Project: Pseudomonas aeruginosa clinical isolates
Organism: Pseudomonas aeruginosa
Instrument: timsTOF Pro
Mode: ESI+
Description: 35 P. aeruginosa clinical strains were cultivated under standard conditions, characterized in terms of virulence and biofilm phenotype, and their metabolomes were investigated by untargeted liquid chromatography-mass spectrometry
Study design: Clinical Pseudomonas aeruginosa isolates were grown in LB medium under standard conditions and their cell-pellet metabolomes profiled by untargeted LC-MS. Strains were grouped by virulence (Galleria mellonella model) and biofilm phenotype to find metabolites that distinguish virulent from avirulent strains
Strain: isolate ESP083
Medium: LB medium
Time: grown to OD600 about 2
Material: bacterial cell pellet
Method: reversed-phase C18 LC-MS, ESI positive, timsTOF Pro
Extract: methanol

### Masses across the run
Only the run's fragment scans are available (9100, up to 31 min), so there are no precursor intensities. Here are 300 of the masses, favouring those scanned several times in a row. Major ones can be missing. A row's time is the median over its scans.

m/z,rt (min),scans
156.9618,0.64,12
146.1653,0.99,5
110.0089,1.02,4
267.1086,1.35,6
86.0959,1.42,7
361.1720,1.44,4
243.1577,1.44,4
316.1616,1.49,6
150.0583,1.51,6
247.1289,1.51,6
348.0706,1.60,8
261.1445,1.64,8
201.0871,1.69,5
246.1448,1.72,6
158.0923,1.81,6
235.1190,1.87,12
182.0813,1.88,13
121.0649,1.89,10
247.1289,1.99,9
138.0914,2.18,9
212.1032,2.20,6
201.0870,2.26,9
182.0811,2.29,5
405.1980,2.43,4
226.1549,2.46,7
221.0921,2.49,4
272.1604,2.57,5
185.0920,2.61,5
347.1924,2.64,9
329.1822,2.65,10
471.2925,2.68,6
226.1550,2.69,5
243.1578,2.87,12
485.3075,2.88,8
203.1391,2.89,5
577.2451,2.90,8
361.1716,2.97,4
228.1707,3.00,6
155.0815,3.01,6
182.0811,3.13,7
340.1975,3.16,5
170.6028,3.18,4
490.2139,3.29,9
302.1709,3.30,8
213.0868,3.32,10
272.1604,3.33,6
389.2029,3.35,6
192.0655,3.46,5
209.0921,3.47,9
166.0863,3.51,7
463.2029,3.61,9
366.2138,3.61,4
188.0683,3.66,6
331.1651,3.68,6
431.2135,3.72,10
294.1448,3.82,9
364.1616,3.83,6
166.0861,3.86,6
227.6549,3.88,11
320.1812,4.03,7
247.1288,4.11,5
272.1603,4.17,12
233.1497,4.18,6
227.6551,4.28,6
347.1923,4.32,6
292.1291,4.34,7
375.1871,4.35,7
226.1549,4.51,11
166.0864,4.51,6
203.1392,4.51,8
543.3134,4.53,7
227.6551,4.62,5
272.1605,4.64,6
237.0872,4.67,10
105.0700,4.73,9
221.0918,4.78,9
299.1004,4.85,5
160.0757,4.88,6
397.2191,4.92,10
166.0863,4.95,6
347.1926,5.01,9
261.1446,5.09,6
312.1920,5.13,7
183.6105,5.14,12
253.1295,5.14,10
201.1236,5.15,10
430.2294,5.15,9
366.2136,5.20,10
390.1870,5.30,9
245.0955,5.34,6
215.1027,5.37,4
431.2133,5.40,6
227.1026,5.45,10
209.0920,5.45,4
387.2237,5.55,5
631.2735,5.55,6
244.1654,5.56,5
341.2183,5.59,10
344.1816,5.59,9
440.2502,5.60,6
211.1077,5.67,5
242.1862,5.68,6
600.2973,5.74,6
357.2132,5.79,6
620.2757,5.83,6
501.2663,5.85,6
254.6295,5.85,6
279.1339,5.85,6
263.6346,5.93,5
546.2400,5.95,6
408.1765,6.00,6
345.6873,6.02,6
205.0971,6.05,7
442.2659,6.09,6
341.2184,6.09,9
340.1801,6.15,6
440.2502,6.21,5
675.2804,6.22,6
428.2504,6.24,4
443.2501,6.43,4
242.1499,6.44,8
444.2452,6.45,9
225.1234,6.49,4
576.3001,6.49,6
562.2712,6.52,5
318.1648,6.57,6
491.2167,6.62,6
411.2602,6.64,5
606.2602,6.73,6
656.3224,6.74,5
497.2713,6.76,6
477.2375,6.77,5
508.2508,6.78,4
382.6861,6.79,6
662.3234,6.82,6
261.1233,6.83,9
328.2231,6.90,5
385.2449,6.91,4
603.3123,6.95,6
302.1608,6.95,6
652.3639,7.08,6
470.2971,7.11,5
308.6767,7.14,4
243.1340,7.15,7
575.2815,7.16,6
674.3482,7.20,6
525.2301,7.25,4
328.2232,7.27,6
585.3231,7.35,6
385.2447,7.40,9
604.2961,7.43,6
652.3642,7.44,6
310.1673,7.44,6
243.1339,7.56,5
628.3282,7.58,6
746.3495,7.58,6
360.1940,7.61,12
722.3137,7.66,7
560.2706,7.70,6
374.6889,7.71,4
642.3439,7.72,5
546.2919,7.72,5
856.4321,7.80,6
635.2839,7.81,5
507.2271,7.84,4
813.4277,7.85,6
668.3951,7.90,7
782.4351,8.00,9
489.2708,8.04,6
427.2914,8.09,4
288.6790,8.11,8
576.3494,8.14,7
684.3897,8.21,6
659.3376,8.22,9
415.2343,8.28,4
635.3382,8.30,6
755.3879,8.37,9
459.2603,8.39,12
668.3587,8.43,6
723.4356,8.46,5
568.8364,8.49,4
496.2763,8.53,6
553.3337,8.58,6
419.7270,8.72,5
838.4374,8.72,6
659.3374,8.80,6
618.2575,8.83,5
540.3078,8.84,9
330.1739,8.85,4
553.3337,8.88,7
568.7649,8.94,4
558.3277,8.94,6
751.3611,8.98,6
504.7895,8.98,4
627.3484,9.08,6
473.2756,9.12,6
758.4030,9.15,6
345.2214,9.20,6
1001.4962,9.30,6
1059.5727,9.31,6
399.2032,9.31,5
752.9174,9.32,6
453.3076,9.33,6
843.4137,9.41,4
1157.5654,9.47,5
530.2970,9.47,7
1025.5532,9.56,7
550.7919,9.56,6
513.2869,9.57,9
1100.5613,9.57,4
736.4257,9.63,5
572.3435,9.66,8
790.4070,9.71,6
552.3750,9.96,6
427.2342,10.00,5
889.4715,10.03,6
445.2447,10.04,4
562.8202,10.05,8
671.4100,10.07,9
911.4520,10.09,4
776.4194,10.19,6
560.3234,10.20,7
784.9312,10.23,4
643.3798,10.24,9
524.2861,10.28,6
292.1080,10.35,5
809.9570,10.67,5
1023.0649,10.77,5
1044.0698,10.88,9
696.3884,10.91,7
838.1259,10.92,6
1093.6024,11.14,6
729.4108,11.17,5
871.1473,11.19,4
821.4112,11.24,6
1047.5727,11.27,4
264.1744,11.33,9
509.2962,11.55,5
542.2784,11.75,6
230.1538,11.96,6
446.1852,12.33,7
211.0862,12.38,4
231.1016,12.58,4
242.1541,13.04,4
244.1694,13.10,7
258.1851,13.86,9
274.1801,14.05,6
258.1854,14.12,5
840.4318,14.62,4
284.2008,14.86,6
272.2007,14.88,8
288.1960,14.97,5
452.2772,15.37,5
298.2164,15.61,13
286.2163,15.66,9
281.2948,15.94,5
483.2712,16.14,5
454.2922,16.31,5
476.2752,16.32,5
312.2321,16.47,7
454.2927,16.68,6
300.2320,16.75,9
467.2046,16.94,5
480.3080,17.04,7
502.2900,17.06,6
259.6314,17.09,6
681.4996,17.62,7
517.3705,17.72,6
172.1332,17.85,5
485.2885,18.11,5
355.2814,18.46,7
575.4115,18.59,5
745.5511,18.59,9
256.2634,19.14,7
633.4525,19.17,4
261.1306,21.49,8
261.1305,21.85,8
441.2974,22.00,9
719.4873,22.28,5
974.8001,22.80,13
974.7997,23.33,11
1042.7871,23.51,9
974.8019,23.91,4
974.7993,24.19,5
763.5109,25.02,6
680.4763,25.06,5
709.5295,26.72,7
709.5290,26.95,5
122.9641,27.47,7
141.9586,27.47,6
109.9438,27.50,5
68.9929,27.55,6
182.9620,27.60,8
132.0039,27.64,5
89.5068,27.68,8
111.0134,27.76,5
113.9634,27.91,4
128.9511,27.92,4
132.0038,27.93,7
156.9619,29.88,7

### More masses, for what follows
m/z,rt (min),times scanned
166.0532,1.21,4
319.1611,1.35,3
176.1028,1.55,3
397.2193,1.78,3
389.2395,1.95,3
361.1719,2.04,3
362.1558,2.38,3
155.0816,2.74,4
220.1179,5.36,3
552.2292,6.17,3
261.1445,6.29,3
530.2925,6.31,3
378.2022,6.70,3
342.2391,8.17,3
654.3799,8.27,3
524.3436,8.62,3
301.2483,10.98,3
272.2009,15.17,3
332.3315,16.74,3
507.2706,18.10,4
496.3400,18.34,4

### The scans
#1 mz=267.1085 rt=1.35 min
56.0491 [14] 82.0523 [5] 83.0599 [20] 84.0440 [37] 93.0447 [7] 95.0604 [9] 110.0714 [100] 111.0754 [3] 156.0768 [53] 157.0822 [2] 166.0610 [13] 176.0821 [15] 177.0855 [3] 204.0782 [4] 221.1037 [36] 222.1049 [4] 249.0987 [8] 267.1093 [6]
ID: Tentatively O=C1CCC(C(=O)NC(Cc2cnc[nH]2)C(=O)O)N1 or a related isomer (C11H14N4O4, [M+H]+). (p = 0.62). Class: Carboxylic acids and derivatives.
Annotated peaks: 267.1093 = C11H15N4O4+ (precursor) | 249.0987 = C11H13N4O3+ | 221.1037 = C10H13N4O2+ | 176.0821 = C9H10N3O+ | 166.0610 = C7H8N3O2+ | 156.0768 = C6H10N3O2+ | 110.0714 = C5H8N3+ | 95.0604 = C5H7N2+ | 93.0447 = C5H5N2+ | 84.0440 = C4H6NO+ | 83.0599 = C4H7N2+ | 56.0491 = C3H6N+

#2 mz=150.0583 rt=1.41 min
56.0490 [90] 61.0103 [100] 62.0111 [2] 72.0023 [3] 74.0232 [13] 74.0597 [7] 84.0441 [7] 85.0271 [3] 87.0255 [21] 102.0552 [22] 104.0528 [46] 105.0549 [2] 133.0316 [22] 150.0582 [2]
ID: [M+H]+, C5H11NO2S, CSCCC(N)C(=O)O, Methionine [level 2].
Annotated peaks: 150.0582 = C5H12NO2S+ (precursor) | 133.0316 = C5H9O2S+ | 104.0528 = C4H10NS+ | 102.0552 = C4H8NO2+ | 87.0255 = C4H7S+ | 84.0441 = C4H6NO+ | 74.0597 = C3H8NO+ | 74.0232 = C2H4NO2+ | 61.0103 = C2H5S+ | 56.0490 = C3H6N+

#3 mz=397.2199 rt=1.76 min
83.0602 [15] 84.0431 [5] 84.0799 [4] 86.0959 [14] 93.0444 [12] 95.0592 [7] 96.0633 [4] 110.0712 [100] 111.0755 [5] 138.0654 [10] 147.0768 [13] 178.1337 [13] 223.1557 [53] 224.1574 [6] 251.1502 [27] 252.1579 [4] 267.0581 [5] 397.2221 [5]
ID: Tentatively CCC(C)C(NC(=O)C(N)Cc1cnc[nH]1)C(=O)NC(CCC(N)=O)C(=O)O or a related isomer (C17H28N6O5, [M+H]+). (p = 0.52).
Annotated peaks: 397.2221 = C17H29N6O5+ (precursor) | 251.1502 = C12H19N4O2+ | 223.1557 = C11H19N4O+ | 178.1337 = C10H16N3+ | 147.0768 = C5H11N2O3+ | 138.0654 = C6H8N3O+ | 110.0712 = C5H8N3+ | 93.0444 = C5H5N2+ | 86.0959 = C5H12N+ | 83.0602 = C4H7N2+
Structure candidates for C17H28N6O5 [M+H]+, most likely first: CCC(C)C(NC(=O)C(N)Cc1cnc[nH]1)C(=O)NC(CCC(N)=O)C(=O)O (18%) | CC(C)CC(NC(=O)C(N)Cc1cnc[nH]1)C(=O)NC(CCC(N)=O)C(=O)O (10%) | none of these (72%)

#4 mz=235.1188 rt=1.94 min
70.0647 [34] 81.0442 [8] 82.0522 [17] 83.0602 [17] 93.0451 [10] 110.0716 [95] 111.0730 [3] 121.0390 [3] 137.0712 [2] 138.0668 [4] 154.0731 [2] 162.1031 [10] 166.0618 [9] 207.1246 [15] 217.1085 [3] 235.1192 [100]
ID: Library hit: Cyclo(his-pro); C11H14N4O2; [M+H]+; O=C1NC(Cc2cnc[nH]2)C(=O)N2CCCC12.
Annotated peaks: 235.1192 = C11H15N4O2+ (precursor) | 217.1085 = C11H13N4O+ | 207.1246 = C10H15N4O+ | 166.0618 = C7H8N3O2+ | 162.1031 = C9H12N3+ | 138.0668 = C6H8N3O+ | 137.0712 = C7H9N2O+ | 121.0390 = C6H5N2O+ | 110.0716 = C5H8N3+ | 93.0451 = C5H5N2+ | 83.0602 = C4H7N2+ | 81.0442 = C4H5N2+ | 70.0647 = C4H8N+

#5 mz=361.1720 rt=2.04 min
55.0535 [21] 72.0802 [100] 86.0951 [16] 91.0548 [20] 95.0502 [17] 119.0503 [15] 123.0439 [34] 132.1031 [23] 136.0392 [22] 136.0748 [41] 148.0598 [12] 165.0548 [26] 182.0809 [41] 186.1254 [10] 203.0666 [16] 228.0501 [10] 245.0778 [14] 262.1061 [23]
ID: Tentatively Val-Asn-Glu, CC(C)C(N)C(=O)NC(CC(N)=O)C(=O)NC(CCC(=O)O)C(=O)O or a related isomer (C14H24N4O7, [M+H]+). (p = 0.52).
Annotated peaks: 262.1061 = C12H14N4O3+• | 245.0778 = C9H13N2O6+ | 228.0501 = C9H10NO6+ | 203.0666 = C7H11N2O5+ | 182.0809 = C9H12NO3+ | 165.0548 = C9H9O3+ | 148.0598 = C5H10NO4+ | 136.0392 = C7H6NO2+ | 123.0439 = C7H7O2+ | 91.0548 = C7H7+ | 72.0802 = C4H10N+ | 55.0535 = C4H7+
Structure candidates for C14H24N4O7 [M+H]+, most likely first: Val-Asn-Glu, CC(C)C(N)C(=O)NC(CC(N)=O)C(=O)NC(CCC(=O)O)C(=O)O (42%) | none of these (58%)

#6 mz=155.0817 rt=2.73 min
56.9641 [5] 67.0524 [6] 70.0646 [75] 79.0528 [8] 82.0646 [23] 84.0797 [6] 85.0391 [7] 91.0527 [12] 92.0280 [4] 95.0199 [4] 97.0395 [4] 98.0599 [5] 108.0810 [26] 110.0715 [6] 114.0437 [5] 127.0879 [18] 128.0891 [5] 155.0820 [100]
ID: Likely Cyclo-prolylglycine, O=C1NCC(=O)N2CCCC12 or a close isomer (C7H10N2O2, [M+H]+). (p = 0.86). Class: Carboxylic acids and derivatives. This scan alone may not settle the call.
Annotated peaks: 155.0820 = C7H11N2O2+ (precursor) | 98.0599 = C5H8NO+ | 97.0395 = C4H5N2O+ | 85.0391 = C3H5N2O+ | 82.0646 = C5H8N+ | 70.0646 = C4H8N+

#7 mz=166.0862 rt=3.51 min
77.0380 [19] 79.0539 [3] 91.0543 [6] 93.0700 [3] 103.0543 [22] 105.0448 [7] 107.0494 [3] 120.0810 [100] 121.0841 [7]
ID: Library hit: Phenylalanine; C9H11NO2; [M+H]+; NC(Cc1ccccc1)C(=O)O.
Annotated peaks: 120.0810 = C8H10N+ phenylalanine immonium | 107.0494 = C7H7O+ | 103.0543 = C8H7+ | 93.0700 = C7H9+ (piece *Cc1ccccc1) | 91.0543 = C7H7+ benzyl/tropylium | 79.0539 = C6H7+ (piece *c1ccccc1) | 77.0380 = C6H5+ phenyl

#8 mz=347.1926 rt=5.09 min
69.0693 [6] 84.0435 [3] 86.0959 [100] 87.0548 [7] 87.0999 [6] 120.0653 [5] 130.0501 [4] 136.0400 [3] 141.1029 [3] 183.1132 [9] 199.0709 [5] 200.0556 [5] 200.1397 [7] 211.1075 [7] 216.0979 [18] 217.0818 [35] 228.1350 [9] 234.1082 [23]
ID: Tentatively Ile-Asn-Thr, CCC(C)C(N)C(=O)NC(CC(N)=O)C(=O)NC(C(=O)O)C(C)O or a related isomer (C14H26N4O6, [M+H]+). (p = 0.52).
Annotated peaks: 234.1082 = C8H16N3O5+ | 228.1350 = C10H18N3O3+ | 217.0818 = C8H13N2O5+ | 216.0979 = C8H14N3O4+ | 211.1075 = C10H15N2O3+ | 200.1397 = C9H18N3O2+ | 200.0556 = C8H10NO5+ | 199.0709 = C8H11N2O4+ | 183.1132 = C9H15N2O2+ | 120.0653 = C4H10NO3+ | 87.0548 = C3H7N2O+ | 86.0959 = C5H12N+ | 69.0693 = C5H9+
Structure candidates for C14H26N4O6 [M+H]+, most likely first: Ile-Asn-Thr, CCC(C)C(N)C(=O)NC(CC(N)=O)C(=O)NC(C(=O)O)C(C)O (42%) | Leu-Asn-Thr, CC(C)CC(N)C(=O)NC(CC(N)=O)C(=O)NC(C(=O)O)C(C)O (7%) | none of these (51%)

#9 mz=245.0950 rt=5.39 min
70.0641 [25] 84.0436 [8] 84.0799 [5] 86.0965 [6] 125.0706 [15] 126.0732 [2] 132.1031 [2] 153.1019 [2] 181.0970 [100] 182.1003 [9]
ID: Tentatively Cyclo(L-Pro-OMet), C[S+]([O-])CCC1NC(=O)C2CCCN2C1=O or a related isomer (C10H16N2O3S, [M+H]+). (p = 0.64).
Annotated peaks: 181.0970 = C9H13N2O2+ | 125.0706 = C6H9N2O+ | 86.0965 = C5H12N+ | 84.0799 = C5H10N+ | 84.0436 = C4H6NO+

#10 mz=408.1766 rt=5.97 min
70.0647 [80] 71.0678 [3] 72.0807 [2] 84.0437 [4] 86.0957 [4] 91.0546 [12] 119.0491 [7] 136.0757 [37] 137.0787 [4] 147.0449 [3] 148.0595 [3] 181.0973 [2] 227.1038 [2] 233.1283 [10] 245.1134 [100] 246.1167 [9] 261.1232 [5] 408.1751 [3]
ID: Likely Tyr-Pro-Glu, NC(Cc1ccc(O)cc1)C(=O)N1CCCC1C(=O)NC(CCC(=O)O)C(=O)O or a close isomer (C19H25N3O7, [M+H]+). (p = 0.77).
Annotated peaks: 408.1751 = C19H26N3O7+ (precursor) | 261.1232 = C14H17N2O3+ | 245.1134 = C10H17N2O5+ | 233.1283 = C13H17N2O2+ | 136.0757 = C8H10NO+ | 119.0491 = C8H7O+ | 91.0546 = C7H7+ | 86.0957 = C5H12N+ | 84.0437 = C4H6NO+ | 70.0647 = C4H8N+

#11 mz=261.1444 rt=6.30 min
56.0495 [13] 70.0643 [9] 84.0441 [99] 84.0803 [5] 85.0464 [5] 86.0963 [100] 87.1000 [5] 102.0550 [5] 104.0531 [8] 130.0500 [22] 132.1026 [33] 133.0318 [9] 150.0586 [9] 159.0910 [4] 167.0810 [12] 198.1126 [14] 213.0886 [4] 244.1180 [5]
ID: Likely gamma-Glutamylleucine, CC(C)CC(NC(=O)CCC(N)C(=O)O)C(=O)O or a close isomer (C11H20N2O5, [M+H]+). (p = 0.87).
Annotated peaks: 244.1180 = C11H18NO5+ | 198.1126 = C10H16NO3+ | 167.0810 = C8H11N2O2+ | 159.0910 = C10H11N2+ | 132.1026 = C6H14NO2+ | 130.0500 = C5H8NO3+ | 102.0550 = C4H8NO2+ | 86.0963 = C5H12N+ | 84.0803 = C5H10N+ | 84.0441 = C4H6NO+ | 70.0643 = C4H8N+ | 56.0495 = C3H6N+
Structure candidates for C11H20N2O5 [M+H]+, most likely first: gamma-Glutamylleucine, CC(C)CC(NC(=O)CCC(N)C(=O)O)C(=O)O (46%) | gamma-Glu-Ile, CCC(C)C(NC(=O)CCC(N)C(=O)O)C(=O)O (5%) | CC(C)CC(NC(CCC(N)=O)C(=O)O)C(=O)O (4%) | Glu-Leu, CC(C)CC(NC(=O)C(N)CCC(=O)O)C(=O)O (3%) | none of these (42%)

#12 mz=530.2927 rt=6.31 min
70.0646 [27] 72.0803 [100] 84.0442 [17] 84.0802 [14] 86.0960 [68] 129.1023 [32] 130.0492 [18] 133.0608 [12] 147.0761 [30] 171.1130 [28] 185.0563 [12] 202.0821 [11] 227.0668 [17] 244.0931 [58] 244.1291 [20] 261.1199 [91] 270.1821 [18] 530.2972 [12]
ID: Tentatively CCC(C)C(N)C(=O)NCC(=O)NC(C(=O)NC(CC(N)=O)C(=O)NC(CCC(N)=O)C(=O)O)C(C)C or a related isomer (C22H39N7O8, [M+H]+). (p = 0.52). Class: Polypeptides.
Annotated peaks: 530.2972 = C22H40N7O8+ (precursor) | 270.1821 = C13H24N3O3+ | 261.1199 = C9H17N4O5+ | 244.1291 = C10H18N3O4+ | 244.0931 = C9H14N3O5+ | 202.0821 = C7H12N3O4+ | 171.1130 = C8H15N2O2+ | 147.0761 = C5H11N2O3+ | 133.0608 = C4H9N2O3+ | 130.0492 = C5H8NO3+ | 129.1023 = C6H13N2O+ | 86.0960 = C5H12N+ | 84.0802 = C5H10N+ | 84.0442 = C4H6NO+ | 72.0803 = C4H10N+ | 70.0646 = C4H8N+
Structure candidates for C22H39N7O8 [M+H]+, most likely first: CCC(C)C(N)C(=O)NCC(=O)NC(C(=O)NC(CC(N)=O)C(=O)NC(CCC(N)=O)C(=O)O)C(C)C (31%) | none of these (69%)

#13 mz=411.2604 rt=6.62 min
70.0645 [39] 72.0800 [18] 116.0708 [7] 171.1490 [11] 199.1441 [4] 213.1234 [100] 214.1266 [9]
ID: Likely CC(C)C(N)C(=O)NC(C(=O)N1CCCC1C(=O)N1CCCC1C(=O)O)C(C)C or a close isomer (C20H34N4O5, [M+H]+). (p = 0.76).
Annotated peaks: 213.1234 = C10H17N2O3+ | 171.1490 = C9H19N2O+ | 116.0708 = C5H10NO2+ | 72.0800 = C4H10N+ | 70.0645 = C4H8N+

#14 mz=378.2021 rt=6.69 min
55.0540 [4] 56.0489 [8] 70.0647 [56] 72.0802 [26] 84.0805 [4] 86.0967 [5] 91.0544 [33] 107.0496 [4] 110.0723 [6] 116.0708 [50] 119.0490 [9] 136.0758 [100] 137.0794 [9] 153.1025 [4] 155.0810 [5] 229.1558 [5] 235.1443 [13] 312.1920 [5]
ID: Tentatively Tyr-Val-Pro, CC(C)C(NC(=O)C(N)Cc1ccc(O)cc1)C(=O)N1CCCC1C(=O)O or a related isomer (C19H27N3O5, [M+H]+). (p = 0.63).
Annotated peaks: 312.1920 = C15H26N3O4+ | 235.1443 = C13H19N2O2+ | 155.0810 = C7H11N2O2+ | 136.0758 = C8H10NO+ | 119.0490 = C8H7O+ | 116.0708 = C5H10NO2+ | 91.0544 = C7H7+ | 86.0967 = C5H12N+ | 72.0802 = C4H10N+ | 70.0647 = C4H8N+ | 56.0489 = C3H6N+ | 55.0540 = C4H7+

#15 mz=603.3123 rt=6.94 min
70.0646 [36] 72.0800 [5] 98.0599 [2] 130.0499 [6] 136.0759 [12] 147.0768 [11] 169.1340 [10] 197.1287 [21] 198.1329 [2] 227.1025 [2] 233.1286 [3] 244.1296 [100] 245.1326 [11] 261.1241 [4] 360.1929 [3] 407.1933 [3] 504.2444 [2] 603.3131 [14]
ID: Likely CC(C)C(N)C(=O)N1CCCC1C(=O)NC(Cc1ccc(O)cc1)C(=O)N1CCCC1C(=O)NC(CCC(N)=O)C(=O)O or a close isomer (C29H42N6O8, [M+H]+). (p = 0.79).
Annotated peaks: 603.3131 = C29H43N6O8+ (precursor) | 261.1241 = C14H17N2O3+ | 244.1296 = C10H18N3O4+ | 197.1287 = C10H17N2O2+ | 169.1340 = C9H17N2O+ | 147.0768 = C5H11N2O3+ | 136.0759 = C8H10NO+ | 130.0499 = C5H8NO3+ | 72.0800 = C4H10N+ | 70.0646 = C4H8N+

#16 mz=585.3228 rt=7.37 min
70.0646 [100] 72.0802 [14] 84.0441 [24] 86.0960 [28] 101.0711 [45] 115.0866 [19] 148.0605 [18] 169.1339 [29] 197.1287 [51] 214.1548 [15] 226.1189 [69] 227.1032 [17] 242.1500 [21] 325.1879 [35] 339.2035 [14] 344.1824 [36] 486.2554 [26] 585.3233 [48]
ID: Tentatively CC(C)CC(NC(=O)C(CCC(N)=O)NC(=O)C1CCCN1C(=O)C(N)C(C)C)C(=O)NC(CCC(=O)O)C(=O)O or a related isomer (C26H44N6O9, [M+H]+). (p = 0.52).
Annotated peaks: 585.3233 = C26H45N6O9+ (precursor) | 486.2554 = C21H36N5O8+ | 344.1824 = C15H26N3O6+ | 339.2035 = C16H27N4O4+ | 325.1879 = C15H25N4O4+ | 242.1500 = C11H20N3O3+ | 226.1189 = C10H16N3O3+ | 214.1548 = C10H20N3O2+ | 197.1287 = C10H17N2O2+ | 169.1339 = C9H17N2O+ | 148.0605 = C5H10NO4+ | 115.0866 = C5H11N2O+ | 101.0711 = C4H9N2O+ | 86.0960 = C5H12N+ | 84.0441 = C4H6NO+ | 72.0802 = C4H10N+ | 70.0646 = C4H8N+
Structure candidates for C26H44N6O9 [M+H]+, most likely first: CC(C)CC(NC(=O)C(CCC(N)=O)NC(=O)C1CCCN1C(=O)C(N)C(C)C)C(=O)NC(CCC(=O)O)C(=O)O (13%) | none of these (87%)

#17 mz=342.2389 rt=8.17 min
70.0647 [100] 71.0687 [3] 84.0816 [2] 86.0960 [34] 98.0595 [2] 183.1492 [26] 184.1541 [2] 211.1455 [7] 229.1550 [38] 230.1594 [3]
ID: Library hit: diprotin A; C17H31N3O4; [M+H]+; C1CCN(C(=O)C(N)C(C)CC)C1C(=O)NC(C(=O)O)C(C)CC. Stereochemistry is not determined.
Annotated peaks: 229.1550 = C11H21N2O3+ | 183.1492 = C10H19N2O+ | 98.0595 = C5H8NO+ | 86.0960 = C5H12N+ | 70.0647 = C4H8N+

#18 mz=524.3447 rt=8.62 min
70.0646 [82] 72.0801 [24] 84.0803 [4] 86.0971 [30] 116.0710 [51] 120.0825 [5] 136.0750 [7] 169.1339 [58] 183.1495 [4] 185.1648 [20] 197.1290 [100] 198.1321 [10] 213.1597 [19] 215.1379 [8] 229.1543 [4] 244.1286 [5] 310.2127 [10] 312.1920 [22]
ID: Tentatively CC(C)CC(NC(=O)C(N)C(C)C)C(=O)N1CCCC1C(=O)NC(C(=O)N1CCCC1C(=O)O)C(C)C or a related isomer (C26H45N5O6, [M+H]+). (p = 0.59).
Annotated peaks: 312.1920 = C15H26N3O4+ | 310.2127 = C16H28N3O3+ | 244.1286 = C10H18N3O4+ | 229.1543 = C11H21N2O3+ | 213.1597 = C11H21N2O2+ | 197.1290 = C10H17N2O2+ | 185.1648 = C10H21N2O+ | 183.1495 = C10H19N2O+ | 169.1339 = C9H17N2O+ | 136.0750 = C8H10NO+ | 116.0710 = C5H10NO2+ | 86.0971 = C5H12N+ | 84.0803 = C5H10N+ | 72.0801 = C4H10N+ | 70.0646 = C4H8N+

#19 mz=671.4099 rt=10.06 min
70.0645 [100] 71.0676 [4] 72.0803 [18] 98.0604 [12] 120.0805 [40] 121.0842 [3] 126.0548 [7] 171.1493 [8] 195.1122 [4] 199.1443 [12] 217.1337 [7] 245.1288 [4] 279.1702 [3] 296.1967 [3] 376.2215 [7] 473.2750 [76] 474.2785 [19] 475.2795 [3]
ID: Tentatively CC(C)CC(NC(=O)C(Cc1ccccc1)NC(=O)C1CCCN1C(=O)C1CCCN1C(=O)C(NC(=O)C(N)C(C)C)C(C)C)C(=O)O or a related isomer (C35H54N6O7, [M+H]+). (p = 0.59).
Annotated peaks: 473.2750 = C25H37N4O5+ | 245.1288 = C14H17N2O2+ | 217.1337 = C13H17N2O+ | 199.1443 = C10H19N2O2+ | 171.1493 = C9H19N2O+ | 126.0548 = C6H8NO2+ | 120.0805 = C8H10N+ | 98.0604 = C5H8NO+ | 72.0803 = C4H10N+ | 70.0645 = C4H8N+

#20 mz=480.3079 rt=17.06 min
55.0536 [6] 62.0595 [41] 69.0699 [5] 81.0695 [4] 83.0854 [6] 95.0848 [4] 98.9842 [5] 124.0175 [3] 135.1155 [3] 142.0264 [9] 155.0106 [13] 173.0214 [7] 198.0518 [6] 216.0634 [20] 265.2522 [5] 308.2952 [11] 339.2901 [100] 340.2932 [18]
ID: Lipid: LPE 18:1 (C23H46NO7P, [M+H]+).
Annotated peaks: 339.2901 = C21H39O3+ | 308.2952 = C20H38NO+ | 265.2522 = C18H33O+ | 216.0634 = C5H15NO6P+ | 198.0518 = C5H13NO5P+ | 173.0214 = C3H10O6P+ | 155.0106 = C3H8O5P+ | 142.0264 = C2H9NO4P+ | 98.9842 = H4O4P+ | 83.0854 = C6H11+ | 81.0695 = C6H9+ | 69.0699 = C5H9+ | 62.0595 = C2H8NO+ | 55.0536 = C4H7+

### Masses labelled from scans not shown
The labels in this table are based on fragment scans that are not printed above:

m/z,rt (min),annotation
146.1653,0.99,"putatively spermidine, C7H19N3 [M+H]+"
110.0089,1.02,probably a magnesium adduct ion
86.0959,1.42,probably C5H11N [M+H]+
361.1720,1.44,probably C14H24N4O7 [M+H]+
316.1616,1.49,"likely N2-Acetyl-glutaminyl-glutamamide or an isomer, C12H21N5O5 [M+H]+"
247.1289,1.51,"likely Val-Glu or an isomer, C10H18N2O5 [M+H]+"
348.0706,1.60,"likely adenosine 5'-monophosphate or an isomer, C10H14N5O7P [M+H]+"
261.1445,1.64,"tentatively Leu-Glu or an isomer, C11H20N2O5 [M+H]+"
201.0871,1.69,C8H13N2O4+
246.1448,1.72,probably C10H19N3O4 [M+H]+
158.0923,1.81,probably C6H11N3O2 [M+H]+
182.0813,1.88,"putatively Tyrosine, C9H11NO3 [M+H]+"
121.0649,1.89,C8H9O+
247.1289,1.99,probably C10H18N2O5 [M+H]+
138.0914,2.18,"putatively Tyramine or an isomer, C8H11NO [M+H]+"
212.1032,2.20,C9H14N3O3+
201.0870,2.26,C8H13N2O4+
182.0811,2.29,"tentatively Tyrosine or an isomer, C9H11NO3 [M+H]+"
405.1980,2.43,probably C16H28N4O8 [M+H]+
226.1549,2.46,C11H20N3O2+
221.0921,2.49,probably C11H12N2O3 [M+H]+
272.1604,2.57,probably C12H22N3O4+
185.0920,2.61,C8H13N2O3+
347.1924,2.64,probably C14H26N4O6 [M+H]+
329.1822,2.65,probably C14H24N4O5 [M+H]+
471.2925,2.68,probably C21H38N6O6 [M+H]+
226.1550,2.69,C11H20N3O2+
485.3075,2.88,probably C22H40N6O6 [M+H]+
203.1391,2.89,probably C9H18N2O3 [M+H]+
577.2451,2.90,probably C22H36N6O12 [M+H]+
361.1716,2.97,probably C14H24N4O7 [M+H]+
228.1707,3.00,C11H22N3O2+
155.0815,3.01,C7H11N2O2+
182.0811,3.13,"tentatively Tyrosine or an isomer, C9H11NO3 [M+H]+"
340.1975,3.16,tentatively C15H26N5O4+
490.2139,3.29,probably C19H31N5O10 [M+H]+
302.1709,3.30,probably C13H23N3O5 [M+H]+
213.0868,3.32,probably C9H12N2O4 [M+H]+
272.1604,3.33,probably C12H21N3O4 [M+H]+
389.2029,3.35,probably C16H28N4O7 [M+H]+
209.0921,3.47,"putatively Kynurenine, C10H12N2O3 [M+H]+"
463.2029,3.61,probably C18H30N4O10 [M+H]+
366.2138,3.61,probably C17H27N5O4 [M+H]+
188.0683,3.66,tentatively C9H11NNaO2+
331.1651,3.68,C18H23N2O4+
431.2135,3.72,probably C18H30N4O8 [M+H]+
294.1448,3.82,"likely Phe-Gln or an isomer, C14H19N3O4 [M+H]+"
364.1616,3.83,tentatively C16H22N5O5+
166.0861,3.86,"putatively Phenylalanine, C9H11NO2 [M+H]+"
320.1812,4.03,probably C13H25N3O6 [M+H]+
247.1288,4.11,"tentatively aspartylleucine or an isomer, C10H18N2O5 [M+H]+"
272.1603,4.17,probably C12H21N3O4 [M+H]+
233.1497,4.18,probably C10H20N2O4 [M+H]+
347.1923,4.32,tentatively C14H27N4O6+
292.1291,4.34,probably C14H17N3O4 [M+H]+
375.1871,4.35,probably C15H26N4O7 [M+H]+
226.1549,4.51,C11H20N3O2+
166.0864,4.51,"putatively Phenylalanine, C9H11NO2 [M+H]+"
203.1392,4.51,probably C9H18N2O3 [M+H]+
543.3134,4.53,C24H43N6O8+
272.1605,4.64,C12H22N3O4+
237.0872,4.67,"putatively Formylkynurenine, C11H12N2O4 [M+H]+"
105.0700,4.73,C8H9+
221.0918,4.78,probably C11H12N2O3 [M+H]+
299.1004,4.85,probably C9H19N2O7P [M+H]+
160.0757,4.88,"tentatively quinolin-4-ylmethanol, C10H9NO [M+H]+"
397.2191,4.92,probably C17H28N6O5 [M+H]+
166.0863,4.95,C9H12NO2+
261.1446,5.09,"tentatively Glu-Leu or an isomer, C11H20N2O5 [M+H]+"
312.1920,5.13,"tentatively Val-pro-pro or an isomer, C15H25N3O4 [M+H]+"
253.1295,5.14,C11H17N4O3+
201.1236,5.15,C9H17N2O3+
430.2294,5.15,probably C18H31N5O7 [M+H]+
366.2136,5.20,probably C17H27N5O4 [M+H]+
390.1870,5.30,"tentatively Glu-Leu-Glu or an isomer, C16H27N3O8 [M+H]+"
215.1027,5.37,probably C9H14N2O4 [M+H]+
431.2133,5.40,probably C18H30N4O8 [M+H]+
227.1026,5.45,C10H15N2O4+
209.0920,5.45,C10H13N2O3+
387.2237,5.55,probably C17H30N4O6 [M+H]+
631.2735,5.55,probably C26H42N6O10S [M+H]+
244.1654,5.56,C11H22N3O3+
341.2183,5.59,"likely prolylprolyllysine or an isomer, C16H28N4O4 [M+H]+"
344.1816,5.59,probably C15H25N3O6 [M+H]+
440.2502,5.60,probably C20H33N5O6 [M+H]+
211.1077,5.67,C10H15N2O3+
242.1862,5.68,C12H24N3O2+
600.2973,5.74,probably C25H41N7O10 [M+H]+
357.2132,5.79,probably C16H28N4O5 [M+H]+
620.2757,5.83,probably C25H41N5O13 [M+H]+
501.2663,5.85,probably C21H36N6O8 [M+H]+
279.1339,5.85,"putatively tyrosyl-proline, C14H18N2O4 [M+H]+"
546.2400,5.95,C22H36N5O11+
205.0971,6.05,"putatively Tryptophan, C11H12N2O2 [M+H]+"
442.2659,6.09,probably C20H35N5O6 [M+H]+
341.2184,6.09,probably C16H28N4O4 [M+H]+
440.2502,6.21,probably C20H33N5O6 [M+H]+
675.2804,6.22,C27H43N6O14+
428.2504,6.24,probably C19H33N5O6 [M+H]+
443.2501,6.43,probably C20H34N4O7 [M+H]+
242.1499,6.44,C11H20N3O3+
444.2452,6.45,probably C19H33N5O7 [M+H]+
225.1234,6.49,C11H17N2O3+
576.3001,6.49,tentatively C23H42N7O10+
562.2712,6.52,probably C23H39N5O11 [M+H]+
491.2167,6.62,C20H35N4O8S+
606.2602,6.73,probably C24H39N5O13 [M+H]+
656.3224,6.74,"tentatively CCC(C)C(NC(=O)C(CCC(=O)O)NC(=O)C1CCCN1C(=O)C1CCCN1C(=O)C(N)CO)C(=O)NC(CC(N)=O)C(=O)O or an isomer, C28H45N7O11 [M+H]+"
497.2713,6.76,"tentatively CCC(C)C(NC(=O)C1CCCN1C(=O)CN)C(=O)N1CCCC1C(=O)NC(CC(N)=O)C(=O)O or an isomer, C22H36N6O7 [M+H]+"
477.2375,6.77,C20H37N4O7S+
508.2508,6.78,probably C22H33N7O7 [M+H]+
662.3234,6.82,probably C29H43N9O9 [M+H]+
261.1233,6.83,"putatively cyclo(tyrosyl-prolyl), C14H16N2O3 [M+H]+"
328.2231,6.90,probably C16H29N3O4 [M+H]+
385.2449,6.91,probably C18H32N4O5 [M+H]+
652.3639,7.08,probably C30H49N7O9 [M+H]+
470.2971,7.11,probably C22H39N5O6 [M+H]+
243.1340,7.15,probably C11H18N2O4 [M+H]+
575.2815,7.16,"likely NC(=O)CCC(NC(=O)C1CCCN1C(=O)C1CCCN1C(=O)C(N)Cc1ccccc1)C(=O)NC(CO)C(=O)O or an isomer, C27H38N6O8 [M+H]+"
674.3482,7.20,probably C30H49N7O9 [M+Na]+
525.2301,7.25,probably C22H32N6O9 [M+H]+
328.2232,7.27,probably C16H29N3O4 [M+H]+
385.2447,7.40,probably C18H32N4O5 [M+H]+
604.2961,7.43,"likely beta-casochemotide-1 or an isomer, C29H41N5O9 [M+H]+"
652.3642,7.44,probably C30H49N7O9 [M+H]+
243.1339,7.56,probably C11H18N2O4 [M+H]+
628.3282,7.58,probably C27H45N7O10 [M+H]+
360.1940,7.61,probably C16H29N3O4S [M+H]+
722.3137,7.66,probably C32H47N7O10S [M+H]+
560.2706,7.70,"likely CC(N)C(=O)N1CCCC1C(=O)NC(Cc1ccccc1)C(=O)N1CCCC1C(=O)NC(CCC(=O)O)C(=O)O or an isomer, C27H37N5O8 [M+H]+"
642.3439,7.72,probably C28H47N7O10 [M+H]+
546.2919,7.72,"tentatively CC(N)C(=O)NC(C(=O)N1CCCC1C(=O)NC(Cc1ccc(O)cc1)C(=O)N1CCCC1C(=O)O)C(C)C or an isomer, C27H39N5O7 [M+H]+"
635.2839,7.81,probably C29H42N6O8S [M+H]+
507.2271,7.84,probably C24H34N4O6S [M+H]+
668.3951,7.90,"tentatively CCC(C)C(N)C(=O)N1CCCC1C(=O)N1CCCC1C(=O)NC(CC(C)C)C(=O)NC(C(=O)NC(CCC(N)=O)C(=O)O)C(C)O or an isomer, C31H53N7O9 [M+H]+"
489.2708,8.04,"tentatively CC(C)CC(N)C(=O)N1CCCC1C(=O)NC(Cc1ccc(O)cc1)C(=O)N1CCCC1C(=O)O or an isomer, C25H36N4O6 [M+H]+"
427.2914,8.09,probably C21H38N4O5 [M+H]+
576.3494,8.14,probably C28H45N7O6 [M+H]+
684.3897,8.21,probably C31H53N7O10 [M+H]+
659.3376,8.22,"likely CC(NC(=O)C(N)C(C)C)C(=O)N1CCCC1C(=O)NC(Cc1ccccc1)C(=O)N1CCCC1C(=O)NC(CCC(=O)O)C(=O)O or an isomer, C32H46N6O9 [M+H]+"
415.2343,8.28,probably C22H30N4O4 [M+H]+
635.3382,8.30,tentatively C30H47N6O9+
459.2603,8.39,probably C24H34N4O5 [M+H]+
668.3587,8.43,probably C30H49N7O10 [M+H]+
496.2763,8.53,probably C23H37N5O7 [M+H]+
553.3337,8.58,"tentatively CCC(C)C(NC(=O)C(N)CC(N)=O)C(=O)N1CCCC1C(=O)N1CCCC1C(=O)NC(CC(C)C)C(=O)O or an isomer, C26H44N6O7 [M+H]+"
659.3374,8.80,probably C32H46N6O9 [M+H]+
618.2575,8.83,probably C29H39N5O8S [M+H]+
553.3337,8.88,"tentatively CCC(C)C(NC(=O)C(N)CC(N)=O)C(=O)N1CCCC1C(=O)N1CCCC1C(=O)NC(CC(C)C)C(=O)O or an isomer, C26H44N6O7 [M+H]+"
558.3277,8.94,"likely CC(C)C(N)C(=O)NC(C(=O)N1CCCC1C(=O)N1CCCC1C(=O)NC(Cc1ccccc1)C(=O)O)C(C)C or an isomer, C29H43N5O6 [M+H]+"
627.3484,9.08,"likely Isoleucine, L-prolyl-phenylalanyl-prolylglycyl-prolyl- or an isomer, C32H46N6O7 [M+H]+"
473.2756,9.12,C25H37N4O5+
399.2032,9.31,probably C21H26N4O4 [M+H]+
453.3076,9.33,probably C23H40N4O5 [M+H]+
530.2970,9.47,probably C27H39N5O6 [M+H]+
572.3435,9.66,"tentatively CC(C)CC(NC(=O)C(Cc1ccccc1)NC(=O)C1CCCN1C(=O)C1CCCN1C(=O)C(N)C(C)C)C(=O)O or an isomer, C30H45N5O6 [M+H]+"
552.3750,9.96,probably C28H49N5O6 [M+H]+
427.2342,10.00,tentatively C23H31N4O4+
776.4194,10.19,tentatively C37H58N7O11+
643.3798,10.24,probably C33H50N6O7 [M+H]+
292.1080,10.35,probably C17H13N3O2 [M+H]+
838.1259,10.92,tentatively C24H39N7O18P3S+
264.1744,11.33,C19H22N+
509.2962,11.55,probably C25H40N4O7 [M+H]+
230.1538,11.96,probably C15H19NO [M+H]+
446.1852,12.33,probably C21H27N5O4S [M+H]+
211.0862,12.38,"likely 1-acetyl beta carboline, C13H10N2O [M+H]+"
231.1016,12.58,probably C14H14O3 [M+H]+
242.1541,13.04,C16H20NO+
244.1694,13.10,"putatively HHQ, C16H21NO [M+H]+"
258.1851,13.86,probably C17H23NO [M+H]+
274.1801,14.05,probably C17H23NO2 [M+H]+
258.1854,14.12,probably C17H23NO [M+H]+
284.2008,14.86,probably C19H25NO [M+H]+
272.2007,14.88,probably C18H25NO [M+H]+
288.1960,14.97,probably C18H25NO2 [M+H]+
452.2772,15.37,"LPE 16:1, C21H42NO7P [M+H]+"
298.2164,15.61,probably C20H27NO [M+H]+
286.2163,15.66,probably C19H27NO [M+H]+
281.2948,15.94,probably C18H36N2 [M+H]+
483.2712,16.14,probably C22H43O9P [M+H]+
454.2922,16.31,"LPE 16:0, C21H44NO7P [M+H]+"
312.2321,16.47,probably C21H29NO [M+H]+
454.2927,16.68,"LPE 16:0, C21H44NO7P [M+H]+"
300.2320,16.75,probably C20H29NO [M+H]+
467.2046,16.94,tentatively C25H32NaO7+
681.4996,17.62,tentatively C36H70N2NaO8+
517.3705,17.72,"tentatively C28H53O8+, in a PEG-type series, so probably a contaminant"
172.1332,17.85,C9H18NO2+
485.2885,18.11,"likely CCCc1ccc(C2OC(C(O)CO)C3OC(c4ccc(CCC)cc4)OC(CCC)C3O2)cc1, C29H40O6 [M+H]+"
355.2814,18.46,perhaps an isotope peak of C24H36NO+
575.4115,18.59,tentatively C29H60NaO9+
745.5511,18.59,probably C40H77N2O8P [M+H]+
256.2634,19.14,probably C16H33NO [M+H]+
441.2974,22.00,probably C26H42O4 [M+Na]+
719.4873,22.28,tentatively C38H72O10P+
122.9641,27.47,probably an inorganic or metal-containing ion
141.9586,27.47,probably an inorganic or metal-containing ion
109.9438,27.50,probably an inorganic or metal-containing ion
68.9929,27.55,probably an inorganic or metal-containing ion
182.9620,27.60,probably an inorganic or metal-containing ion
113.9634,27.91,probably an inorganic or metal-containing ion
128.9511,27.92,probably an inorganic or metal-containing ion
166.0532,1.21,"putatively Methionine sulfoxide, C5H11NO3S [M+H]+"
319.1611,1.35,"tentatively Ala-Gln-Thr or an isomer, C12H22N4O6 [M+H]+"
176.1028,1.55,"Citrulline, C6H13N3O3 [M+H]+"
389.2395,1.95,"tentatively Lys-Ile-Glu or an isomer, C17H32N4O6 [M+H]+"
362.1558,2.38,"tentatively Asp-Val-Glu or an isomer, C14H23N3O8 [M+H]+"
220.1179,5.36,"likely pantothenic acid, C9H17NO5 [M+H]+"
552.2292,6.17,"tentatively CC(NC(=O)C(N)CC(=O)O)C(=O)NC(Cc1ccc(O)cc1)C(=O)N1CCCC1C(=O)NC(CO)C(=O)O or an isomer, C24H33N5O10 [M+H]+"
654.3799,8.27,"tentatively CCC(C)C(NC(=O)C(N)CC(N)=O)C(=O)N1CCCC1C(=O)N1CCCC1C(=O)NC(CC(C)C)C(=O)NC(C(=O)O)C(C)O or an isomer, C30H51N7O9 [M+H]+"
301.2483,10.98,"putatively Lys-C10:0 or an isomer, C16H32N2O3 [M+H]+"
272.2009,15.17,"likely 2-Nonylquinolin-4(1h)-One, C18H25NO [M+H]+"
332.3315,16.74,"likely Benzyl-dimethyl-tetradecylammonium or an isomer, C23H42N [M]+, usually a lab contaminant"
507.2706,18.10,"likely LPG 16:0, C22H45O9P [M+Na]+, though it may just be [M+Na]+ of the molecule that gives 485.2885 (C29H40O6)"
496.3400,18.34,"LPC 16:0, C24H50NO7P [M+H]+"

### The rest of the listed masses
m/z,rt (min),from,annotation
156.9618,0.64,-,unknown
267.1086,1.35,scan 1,"tentatively O=C1CCC(C(=O)NC(Cc2cnc[nH]2)C(=O)O)N1 or an isomer, C11H14N4O4 [M+H]+"
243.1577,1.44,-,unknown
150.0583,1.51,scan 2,"putatively Methionine, C5H11NO2S [M+H]+"
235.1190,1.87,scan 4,"putatively Cyclo(his-pro), C11H14N4O2 [M+H]+"
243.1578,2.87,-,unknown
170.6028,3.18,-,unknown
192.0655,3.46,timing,probably [M+H-NH3]+ of the molecule that gives 209.0921 (putatively Kynurenine)
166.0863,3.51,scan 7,"putatively Phenylalanine, C9H11NO2 [M+H]+"
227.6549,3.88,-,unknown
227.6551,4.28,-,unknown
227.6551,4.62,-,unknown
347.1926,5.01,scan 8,"tentatively Ile-Asn-Thr or an isomer, C14H26N4O6 [M+H]+"
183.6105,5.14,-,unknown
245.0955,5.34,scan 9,"tentatively Cyclo(L-Pro-OMet) or an isomer, C10H16N2O3S [M+H]+"
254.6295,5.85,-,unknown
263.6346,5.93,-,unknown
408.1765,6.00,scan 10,"likely Tyr-Pro-Glu or an isomer, C19H25N3O7 [M+H]+"
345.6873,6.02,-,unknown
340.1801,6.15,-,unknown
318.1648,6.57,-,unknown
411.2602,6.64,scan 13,"likely CC(C)C(N)C(=O)NC(C(=O)N1CCCC1C(=O)N1CCCC1C(=O)O)C(C)C or an isomer, C20H34N4O5 [M+H]+"
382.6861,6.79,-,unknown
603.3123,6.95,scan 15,"likely CC(C)C(N)C(=O)N1CCCC1C(=O)NC(Cc1ccc(O)cc1)C(=O)N1CCCC1C(=O)NC(CCC(N)=O)C(=O)O or an isomer, C29H42N6O8 [M+H]+"
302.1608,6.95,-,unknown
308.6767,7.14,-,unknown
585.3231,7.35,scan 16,"tentatively CC(C)CC(NC(=O)C(CCC(N)=O)NC(=O)C1CCCN1C(=O)C(N)C(C)C)C(=O)NC(CCC(=O)O)C(=O)O or an isomer, C26H44N6O9 [M+H]+"
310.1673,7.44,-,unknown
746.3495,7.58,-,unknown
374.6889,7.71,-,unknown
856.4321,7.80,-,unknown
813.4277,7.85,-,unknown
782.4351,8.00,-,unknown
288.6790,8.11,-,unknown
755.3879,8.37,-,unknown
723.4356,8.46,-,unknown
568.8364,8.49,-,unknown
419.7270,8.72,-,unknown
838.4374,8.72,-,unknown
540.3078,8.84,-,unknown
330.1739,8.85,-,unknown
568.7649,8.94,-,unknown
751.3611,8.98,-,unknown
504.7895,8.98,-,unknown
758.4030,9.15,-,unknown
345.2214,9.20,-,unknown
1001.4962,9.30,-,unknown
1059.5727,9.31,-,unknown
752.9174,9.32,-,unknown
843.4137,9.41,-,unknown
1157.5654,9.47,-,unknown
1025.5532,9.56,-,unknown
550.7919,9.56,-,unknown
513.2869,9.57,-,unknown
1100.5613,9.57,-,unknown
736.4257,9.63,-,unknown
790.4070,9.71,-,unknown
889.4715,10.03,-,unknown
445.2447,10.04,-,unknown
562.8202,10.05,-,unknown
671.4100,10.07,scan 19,"tentatively CC(C)CC(NC(=O)C(Cc1ccccc1)NC(=O)C1CCCN1C(=O)C1CCCN1C(=O)C(NC(=O)C(N)C(C)C)C(C)C)C(=O)O or an isomer, C35H54N6O7 [M+H]+"
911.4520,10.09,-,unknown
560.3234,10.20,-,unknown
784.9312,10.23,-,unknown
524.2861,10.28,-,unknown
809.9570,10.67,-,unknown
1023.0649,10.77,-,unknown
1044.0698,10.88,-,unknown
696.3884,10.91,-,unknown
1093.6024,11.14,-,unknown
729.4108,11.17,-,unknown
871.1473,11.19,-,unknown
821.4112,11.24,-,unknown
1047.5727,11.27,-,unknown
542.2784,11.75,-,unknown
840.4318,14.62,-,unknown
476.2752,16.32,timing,probably [M+Na]+ of the molecule that gives 454.2922 (LPE 16:0)
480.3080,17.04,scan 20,"LPE 18:1, C23H46NO7P [M+H]+"
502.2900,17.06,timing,probably [M+Na]+ of the molecule that gives 480.3080 (LPE 18:1)
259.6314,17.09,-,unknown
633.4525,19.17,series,"likely an ethoxylated polymer, in a series with steps of C2H4O"
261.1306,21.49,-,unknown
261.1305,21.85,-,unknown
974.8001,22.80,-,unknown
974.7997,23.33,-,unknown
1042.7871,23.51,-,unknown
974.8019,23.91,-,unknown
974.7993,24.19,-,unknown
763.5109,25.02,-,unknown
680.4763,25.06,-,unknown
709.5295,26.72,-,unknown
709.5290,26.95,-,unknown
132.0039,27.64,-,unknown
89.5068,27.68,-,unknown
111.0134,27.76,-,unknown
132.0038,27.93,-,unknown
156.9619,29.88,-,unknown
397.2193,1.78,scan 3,"tentatively CCC(C)C(NC(=O)C(N)Cc1cnc[nH]1)C(=O)NC(CCC(N)=O)C(=O)O or an isomer, C17H28N6O5 [M+H]+"
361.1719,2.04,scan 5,"tentatively Val-Asn-Glu or an isomer, C14H24N4O7 [M+H]+"
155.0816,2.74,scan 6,"likely Cyclo-prolylglycine or an isomer, C7H10N2O2 [M+H]+"
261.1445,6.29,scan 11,"likely gamma-Glutamylleucine or an isomer, C11H20N2O5 [M+H]+"
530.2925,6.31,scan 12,"tentatively CCC(C)C(N)C(=O)NCC(=O)NC(C(=O)NC(CC(N)=O)C(=O)NC(CCC(N)=O)C(=O)O)C(C)C or an isomer, C22H39N7O8 [M+H]+"
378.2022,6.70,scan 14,"tentatively Tyr-Val-Pro or an isomer, C19H27N3O5 [M+H]+"
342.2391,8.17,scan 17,"putatively diprotin A or an isomer, C17H31N3O4 [M+H]+"
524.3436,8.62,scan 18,"tentatively CC(C)CC(NC(=O)C(N)C(C)C)C(=O)N1CCCC1C(=O)NC(C(=O)N1CCCC1C(=O)O)C(C)C or an isomer, C26H45N5O6 [M+H]+"

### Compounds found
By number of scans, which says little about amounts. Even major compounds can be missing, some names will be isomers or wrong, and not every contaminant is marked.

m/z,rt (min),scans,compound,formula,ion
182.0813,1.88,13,putatively Tyrosine,C9H11NO3,[M+H]+
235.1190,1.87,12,putatively Cyclo(his-pro),C11H14N4O2,[M+H]+
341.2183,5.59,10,likely prolylprolyllysine or an isomer,C16H28N4O4,[M+H]+
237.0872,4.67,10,putatively Formylkynurenine,C11H12N2O4,[M+H]+
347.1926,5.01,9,tentatively Ile-Asn-Thr or an isomer,C14H26N4O6,[M+H]+
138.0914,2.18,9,putatively Tyramine or an isomer,C8H11NO,[M+H]+
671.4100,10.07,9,tentatively CC(C)CC(NC(=O)C(Cc1ccccc1)NC(=O)C1CCCN1C(=O)C1CCCN1C(=O)C(NC(=O)C(N)C(C)C)C(C)C)C(=O)O or an isomer,C35H54N6O7,[M+H]+
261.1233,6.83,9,putatively cyclo(tyrosyl-prolyl),C14H16N2O3,[M+H]+
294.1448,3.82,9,likely Phe-Gln or an isomer,C14H19N3O4,[M+H]+
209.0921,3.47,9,putatively Kynurenine,C10H12N2O3,[M+H]+
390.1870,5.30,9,tentatively Glu-Leu-Glu or an isomer,C16H27N3O8,[M+H]+
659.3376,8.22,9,likely CC(NC(=O)C(N)C(C)C)C(=O)N1CCCC1C(=O)NC(Cc1ccccc1)C(=O)N1CCCC1C(=O)NC(CCC(=O)O)C(=O)O or an isomer,C32H46N6O9,[M+H]+
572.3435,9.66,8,tentatively CC(C)CC(NC(=O)C(Cc1ccccc1)NC(=O)C1CCCN1C(=O)C1CCCN1C(=O)C(N)C(C)C)C(=O)O or an isomer,C30H45N5O6,[M+H]+
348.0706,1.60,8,likely adenosine 5'-monophosphate or an isomer,C10H14N5O7P,[M+H]+
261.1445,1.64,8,tentatively Leu-Glu or an isomer,C11H20N2O5,[M+H]+
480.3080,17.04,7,LPE 18:1,C23H46NO7P,[M+H]+
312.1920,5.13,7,tentatively Val-pro-pro or an isomer,C15H25N3O4,[M+H]+
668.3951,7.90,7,tentatively CCC(C)C(N)C(=O)N1CCCC1C(=O)N1CCCC1C(=O)NC(CC(C)C)C(=O)NC(C(=O)NC(CCC(N)=O)C(=O)O)C(C)O or an isomer,C31H53N7O9,[M+H]+
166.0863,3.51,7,putatively Phenylalanine,C9H11NO2,[M+H]+
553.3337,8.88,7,tentatively CCC(C)C(NC(=O)C(N)CC(N)=O)C(=O)N1CCCC1C(=O)N1CCCC1C(=O)NC(CC(C)C)C(=O)O or an isomer,C26H44N6O7,[M+H]+
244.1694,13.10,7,putatively HHQ,C16H21NO,[M+H]+
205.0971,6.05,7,putatively Tryptophan,C11H12N2O2,[M+H]+
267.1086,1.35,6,tentatively O=C1CCC(C(=O)NC(Cc2cnc[nH]2)C(=O)O)N1 or an isomer,C11H14N4O4,[M+H]+
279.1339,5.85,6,putatively tyrosyl-proline,C14H18N2O4,[M+H]+
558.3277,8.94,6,likely CC(C)C(N)C(=O)NC(C(=O)N1CCCC1C(=O)N1CCCC1C(=O)NC(Cc1ccccc1)C(=O)O)C(C)C or an isomer,C29H43N5O6,[M+H]+
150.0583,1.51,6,putatively Methionine,C5H11NO2S,[M+H]+
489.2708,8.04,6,tentatively CC(C)CC(N)C(=O)N1CCCC1C(=O)NC(Cc1ccc(O)cc1)C(=O)N1CCCC1C(=O)O or an isomer,C25H36N4O6,[M+H]+
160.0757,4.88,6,tentatively quinolin-4-ylmethanol,C10H9NO,[M+H]+
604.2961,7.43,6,likely beta-casochemotide-1 or an isomer,C29H41N5O9,[M+H]+
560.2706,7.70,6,likely CC(N)C(=O)N1CCCC1C(=O)NC(Cc1ccccc1)C(=O)N1CCCC1C(=O)NC(CCC(=O)O)C(=O)O or an isomer,C27H37N5O8,[M+H]+
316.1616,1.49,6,likely N2-Acetyl-glutaminyl-glutamamide or an isomer,C12H21N5O5,[M+H]+
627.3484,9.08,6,"likely Isoleucine, L-prolyl-phenylalanyl-prolylglycyl-prolyl- or an isomer",C32H46N6O7,[M+H]+
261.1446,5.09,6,tentatively Glu-Leu or an isomer,C11H20N2O5,[M+H]+
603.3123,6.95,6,likely CC(C)C(N)C(=O)N1CCCC1C(=O)NC(Cc1ccc(O)cc1)C(=O)N1CCCC1C(=O)NC(CCC(N)=O)C(=O)O or an isomer,C29H42N6O8,[M+H]+
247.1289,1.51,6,likely Val-Glu or an isomer,C10H18N2O5,[M+H]+
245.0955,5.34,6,tentatively Cyclo(L-Pro-OMet) or an isomer,C10H16N2O3S,[M+H]+
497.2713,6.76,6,tentatively CCC(C)C(NC(=O)C1CCCN1C(=O)CN)C(=O)N1CCCC1C(=O)NC(CC(N)=O)C(=O)O or an isomer,C22H36N6O7,[M+H]+
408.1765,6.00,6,likely Tyr-Pro-Glu or an isomer,C19H25N3O7,[M+H]+
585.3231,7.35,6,tentatively CC(C)CC(NC(=O)C(CCC(N)=O)NC(=O)C1CCCN1C(=O)C(N)C(C)C)C(=O)NC(CCC(=O)O)C(=O)O or an isomer,C26H44N6O9,[M+H]+
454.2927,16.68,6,LPE 16:0,C21H44NO7P,[M+H]+
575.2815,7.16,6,likely NC(=O)CCC(NC(=O)C1CCCN1C(=O)C1CCCN1C(=O)C(N)Cc1ccccc1)C(=O)NC(CO)C(=O)O or an isomer,C27H38N6O8,[M+H]+
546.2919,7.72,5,tentatively CC(N)C(=O)NC(C(=O)N1CCCC1C(=O)NC(Cc1ccc(O)cc1)C(=O)N1CCCC1C(=O)O)C(C)C or an isomer,C27H39N5O7,[M+H]+
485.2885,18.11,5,likely CCCc1ccc(C2OC(C(O)CO)C3OC(c4ccc(CCC)cc4)OC(CCC)C3O2)cc1,C29H40O6,[M+H]+
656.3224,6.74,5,tentatively CCC(C)C(NC(=O)C(CCC(=O)O)NC(=O)C1CCCN1C(=O)C1CCCN1C(=O)C(N)CO)C(=O)NC(CC(N)=O)C(=O)O or an isomer,C28H45N7O11,[M+H]+
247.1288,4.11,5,tentatively aspartylleucine or an isomer,C10H18N2O5,[M+H]+
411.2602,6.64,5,likely CC(C)C(N)C(=O)NC(C(=O)N1CCCC1C(=O)N1CCCC1C(=O)O)C(C)C or an isomer,C20H34N4O5,[M+H]+
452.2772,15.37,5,LPE 16:1,C21H42NO7P,[M+H]+
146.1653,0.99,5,putatively spermidine,C7H19N3,[M+H]+
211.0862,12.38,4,likely 1-acetyl beta carboline,C13H10N2O,[M+H]+
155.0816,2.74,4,likely Cyclo-prolylglycine or an isomer,C7H10N2O2,[M+H]+
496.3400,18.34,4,LPC 16:0,C24H50NO7P,[M+H]+
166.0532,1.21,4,putatively Methionine sulfoxide,C5H11NO3S,[M+H]+
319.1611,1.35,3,tentatively Ala-Gln-Thr or an isomer,C12H22N4O6,[M+H]+
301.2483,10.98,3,putatively Lys-C10:0 or an isomer,C16H32N2O3,[M+H]+
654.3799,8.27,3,tentatively CCC(C)C(NC(=O)C(N)CC(N)=O)C(=O)N1CCCC1C(=O)N1CCCC1C(=O)NC(CC(C)C)C(=O)NC(C(=O)O)C(C)O or an isomer,C30H51N7O9,[M+H]+
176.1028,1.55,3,Citrulline,C6H13N3O3,[M+H]+
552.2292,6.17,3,tentatively CC(NC(=O)C(N)CC(=O)O)C(=O)NC(Cc1ccc(O)cc1)C(=O)N1CCCC1C(=O)NC(CO)C(=O)O or an isomer,C24H33N5O10,[M+H]+
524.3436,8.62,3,tentatively CC(C)CC(NC(=O)C(N)C(C)C)C(=O)N1CCCC1C(=O)NC(C(=O)N1CCCC1C(=O)O)C(C)C or an isomer,C26H45N5O6,[M+H]+
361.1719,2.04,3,tentatively Val-Asn-Glu or an isomer,C14H24N4O7,[M+H]+
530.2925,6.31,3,tentatively CCC(C)C(N)C(=O)NCC(=O)NC(C(=O)NC(CC(N)=O)C(=O)NC(CCC(N)=O)C(=O)O)C(C)C or an isomer,C22H39N7O8,[M+H]+
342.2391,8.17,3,putatively diprotin A or an isomer,C17H31N3O4,[M+H]+
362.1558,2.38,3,tentatively Asp-Val-Glu or an isomer,C14H23N3O8,[M+H]+
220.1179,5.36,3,likely pantothenic acid,C9H17NO5,[M+H]+
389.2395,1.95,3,tentatively Lys-Ile-Glu or an isomer,C17H32N4O6,[M+H]+
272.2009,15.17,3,likely 2-Nonylquinolin-4(1h)-One,C18H25NO,[M+H]+
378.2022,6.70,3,tentatively Tyr-Val-Pro or an isomer,C19H27N3O5,[M+H]+
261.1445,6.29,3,likely gamma-Glutamylleucine or an isomer,C11H20N2O5,[M+H]+
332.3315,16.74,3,"likely Benzyl-dimethyl-tetradecylammonium or an isomer, usually a lab contaminant",C23H42N,[M]+
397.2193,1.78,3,tentatively CCC(C)C(NC(=O)C(N)Cc1cnc[nH]1)C(=O)NC(CCC(N)=O)C(=O)O or an isomer,C17H28N6O5,[M+H]+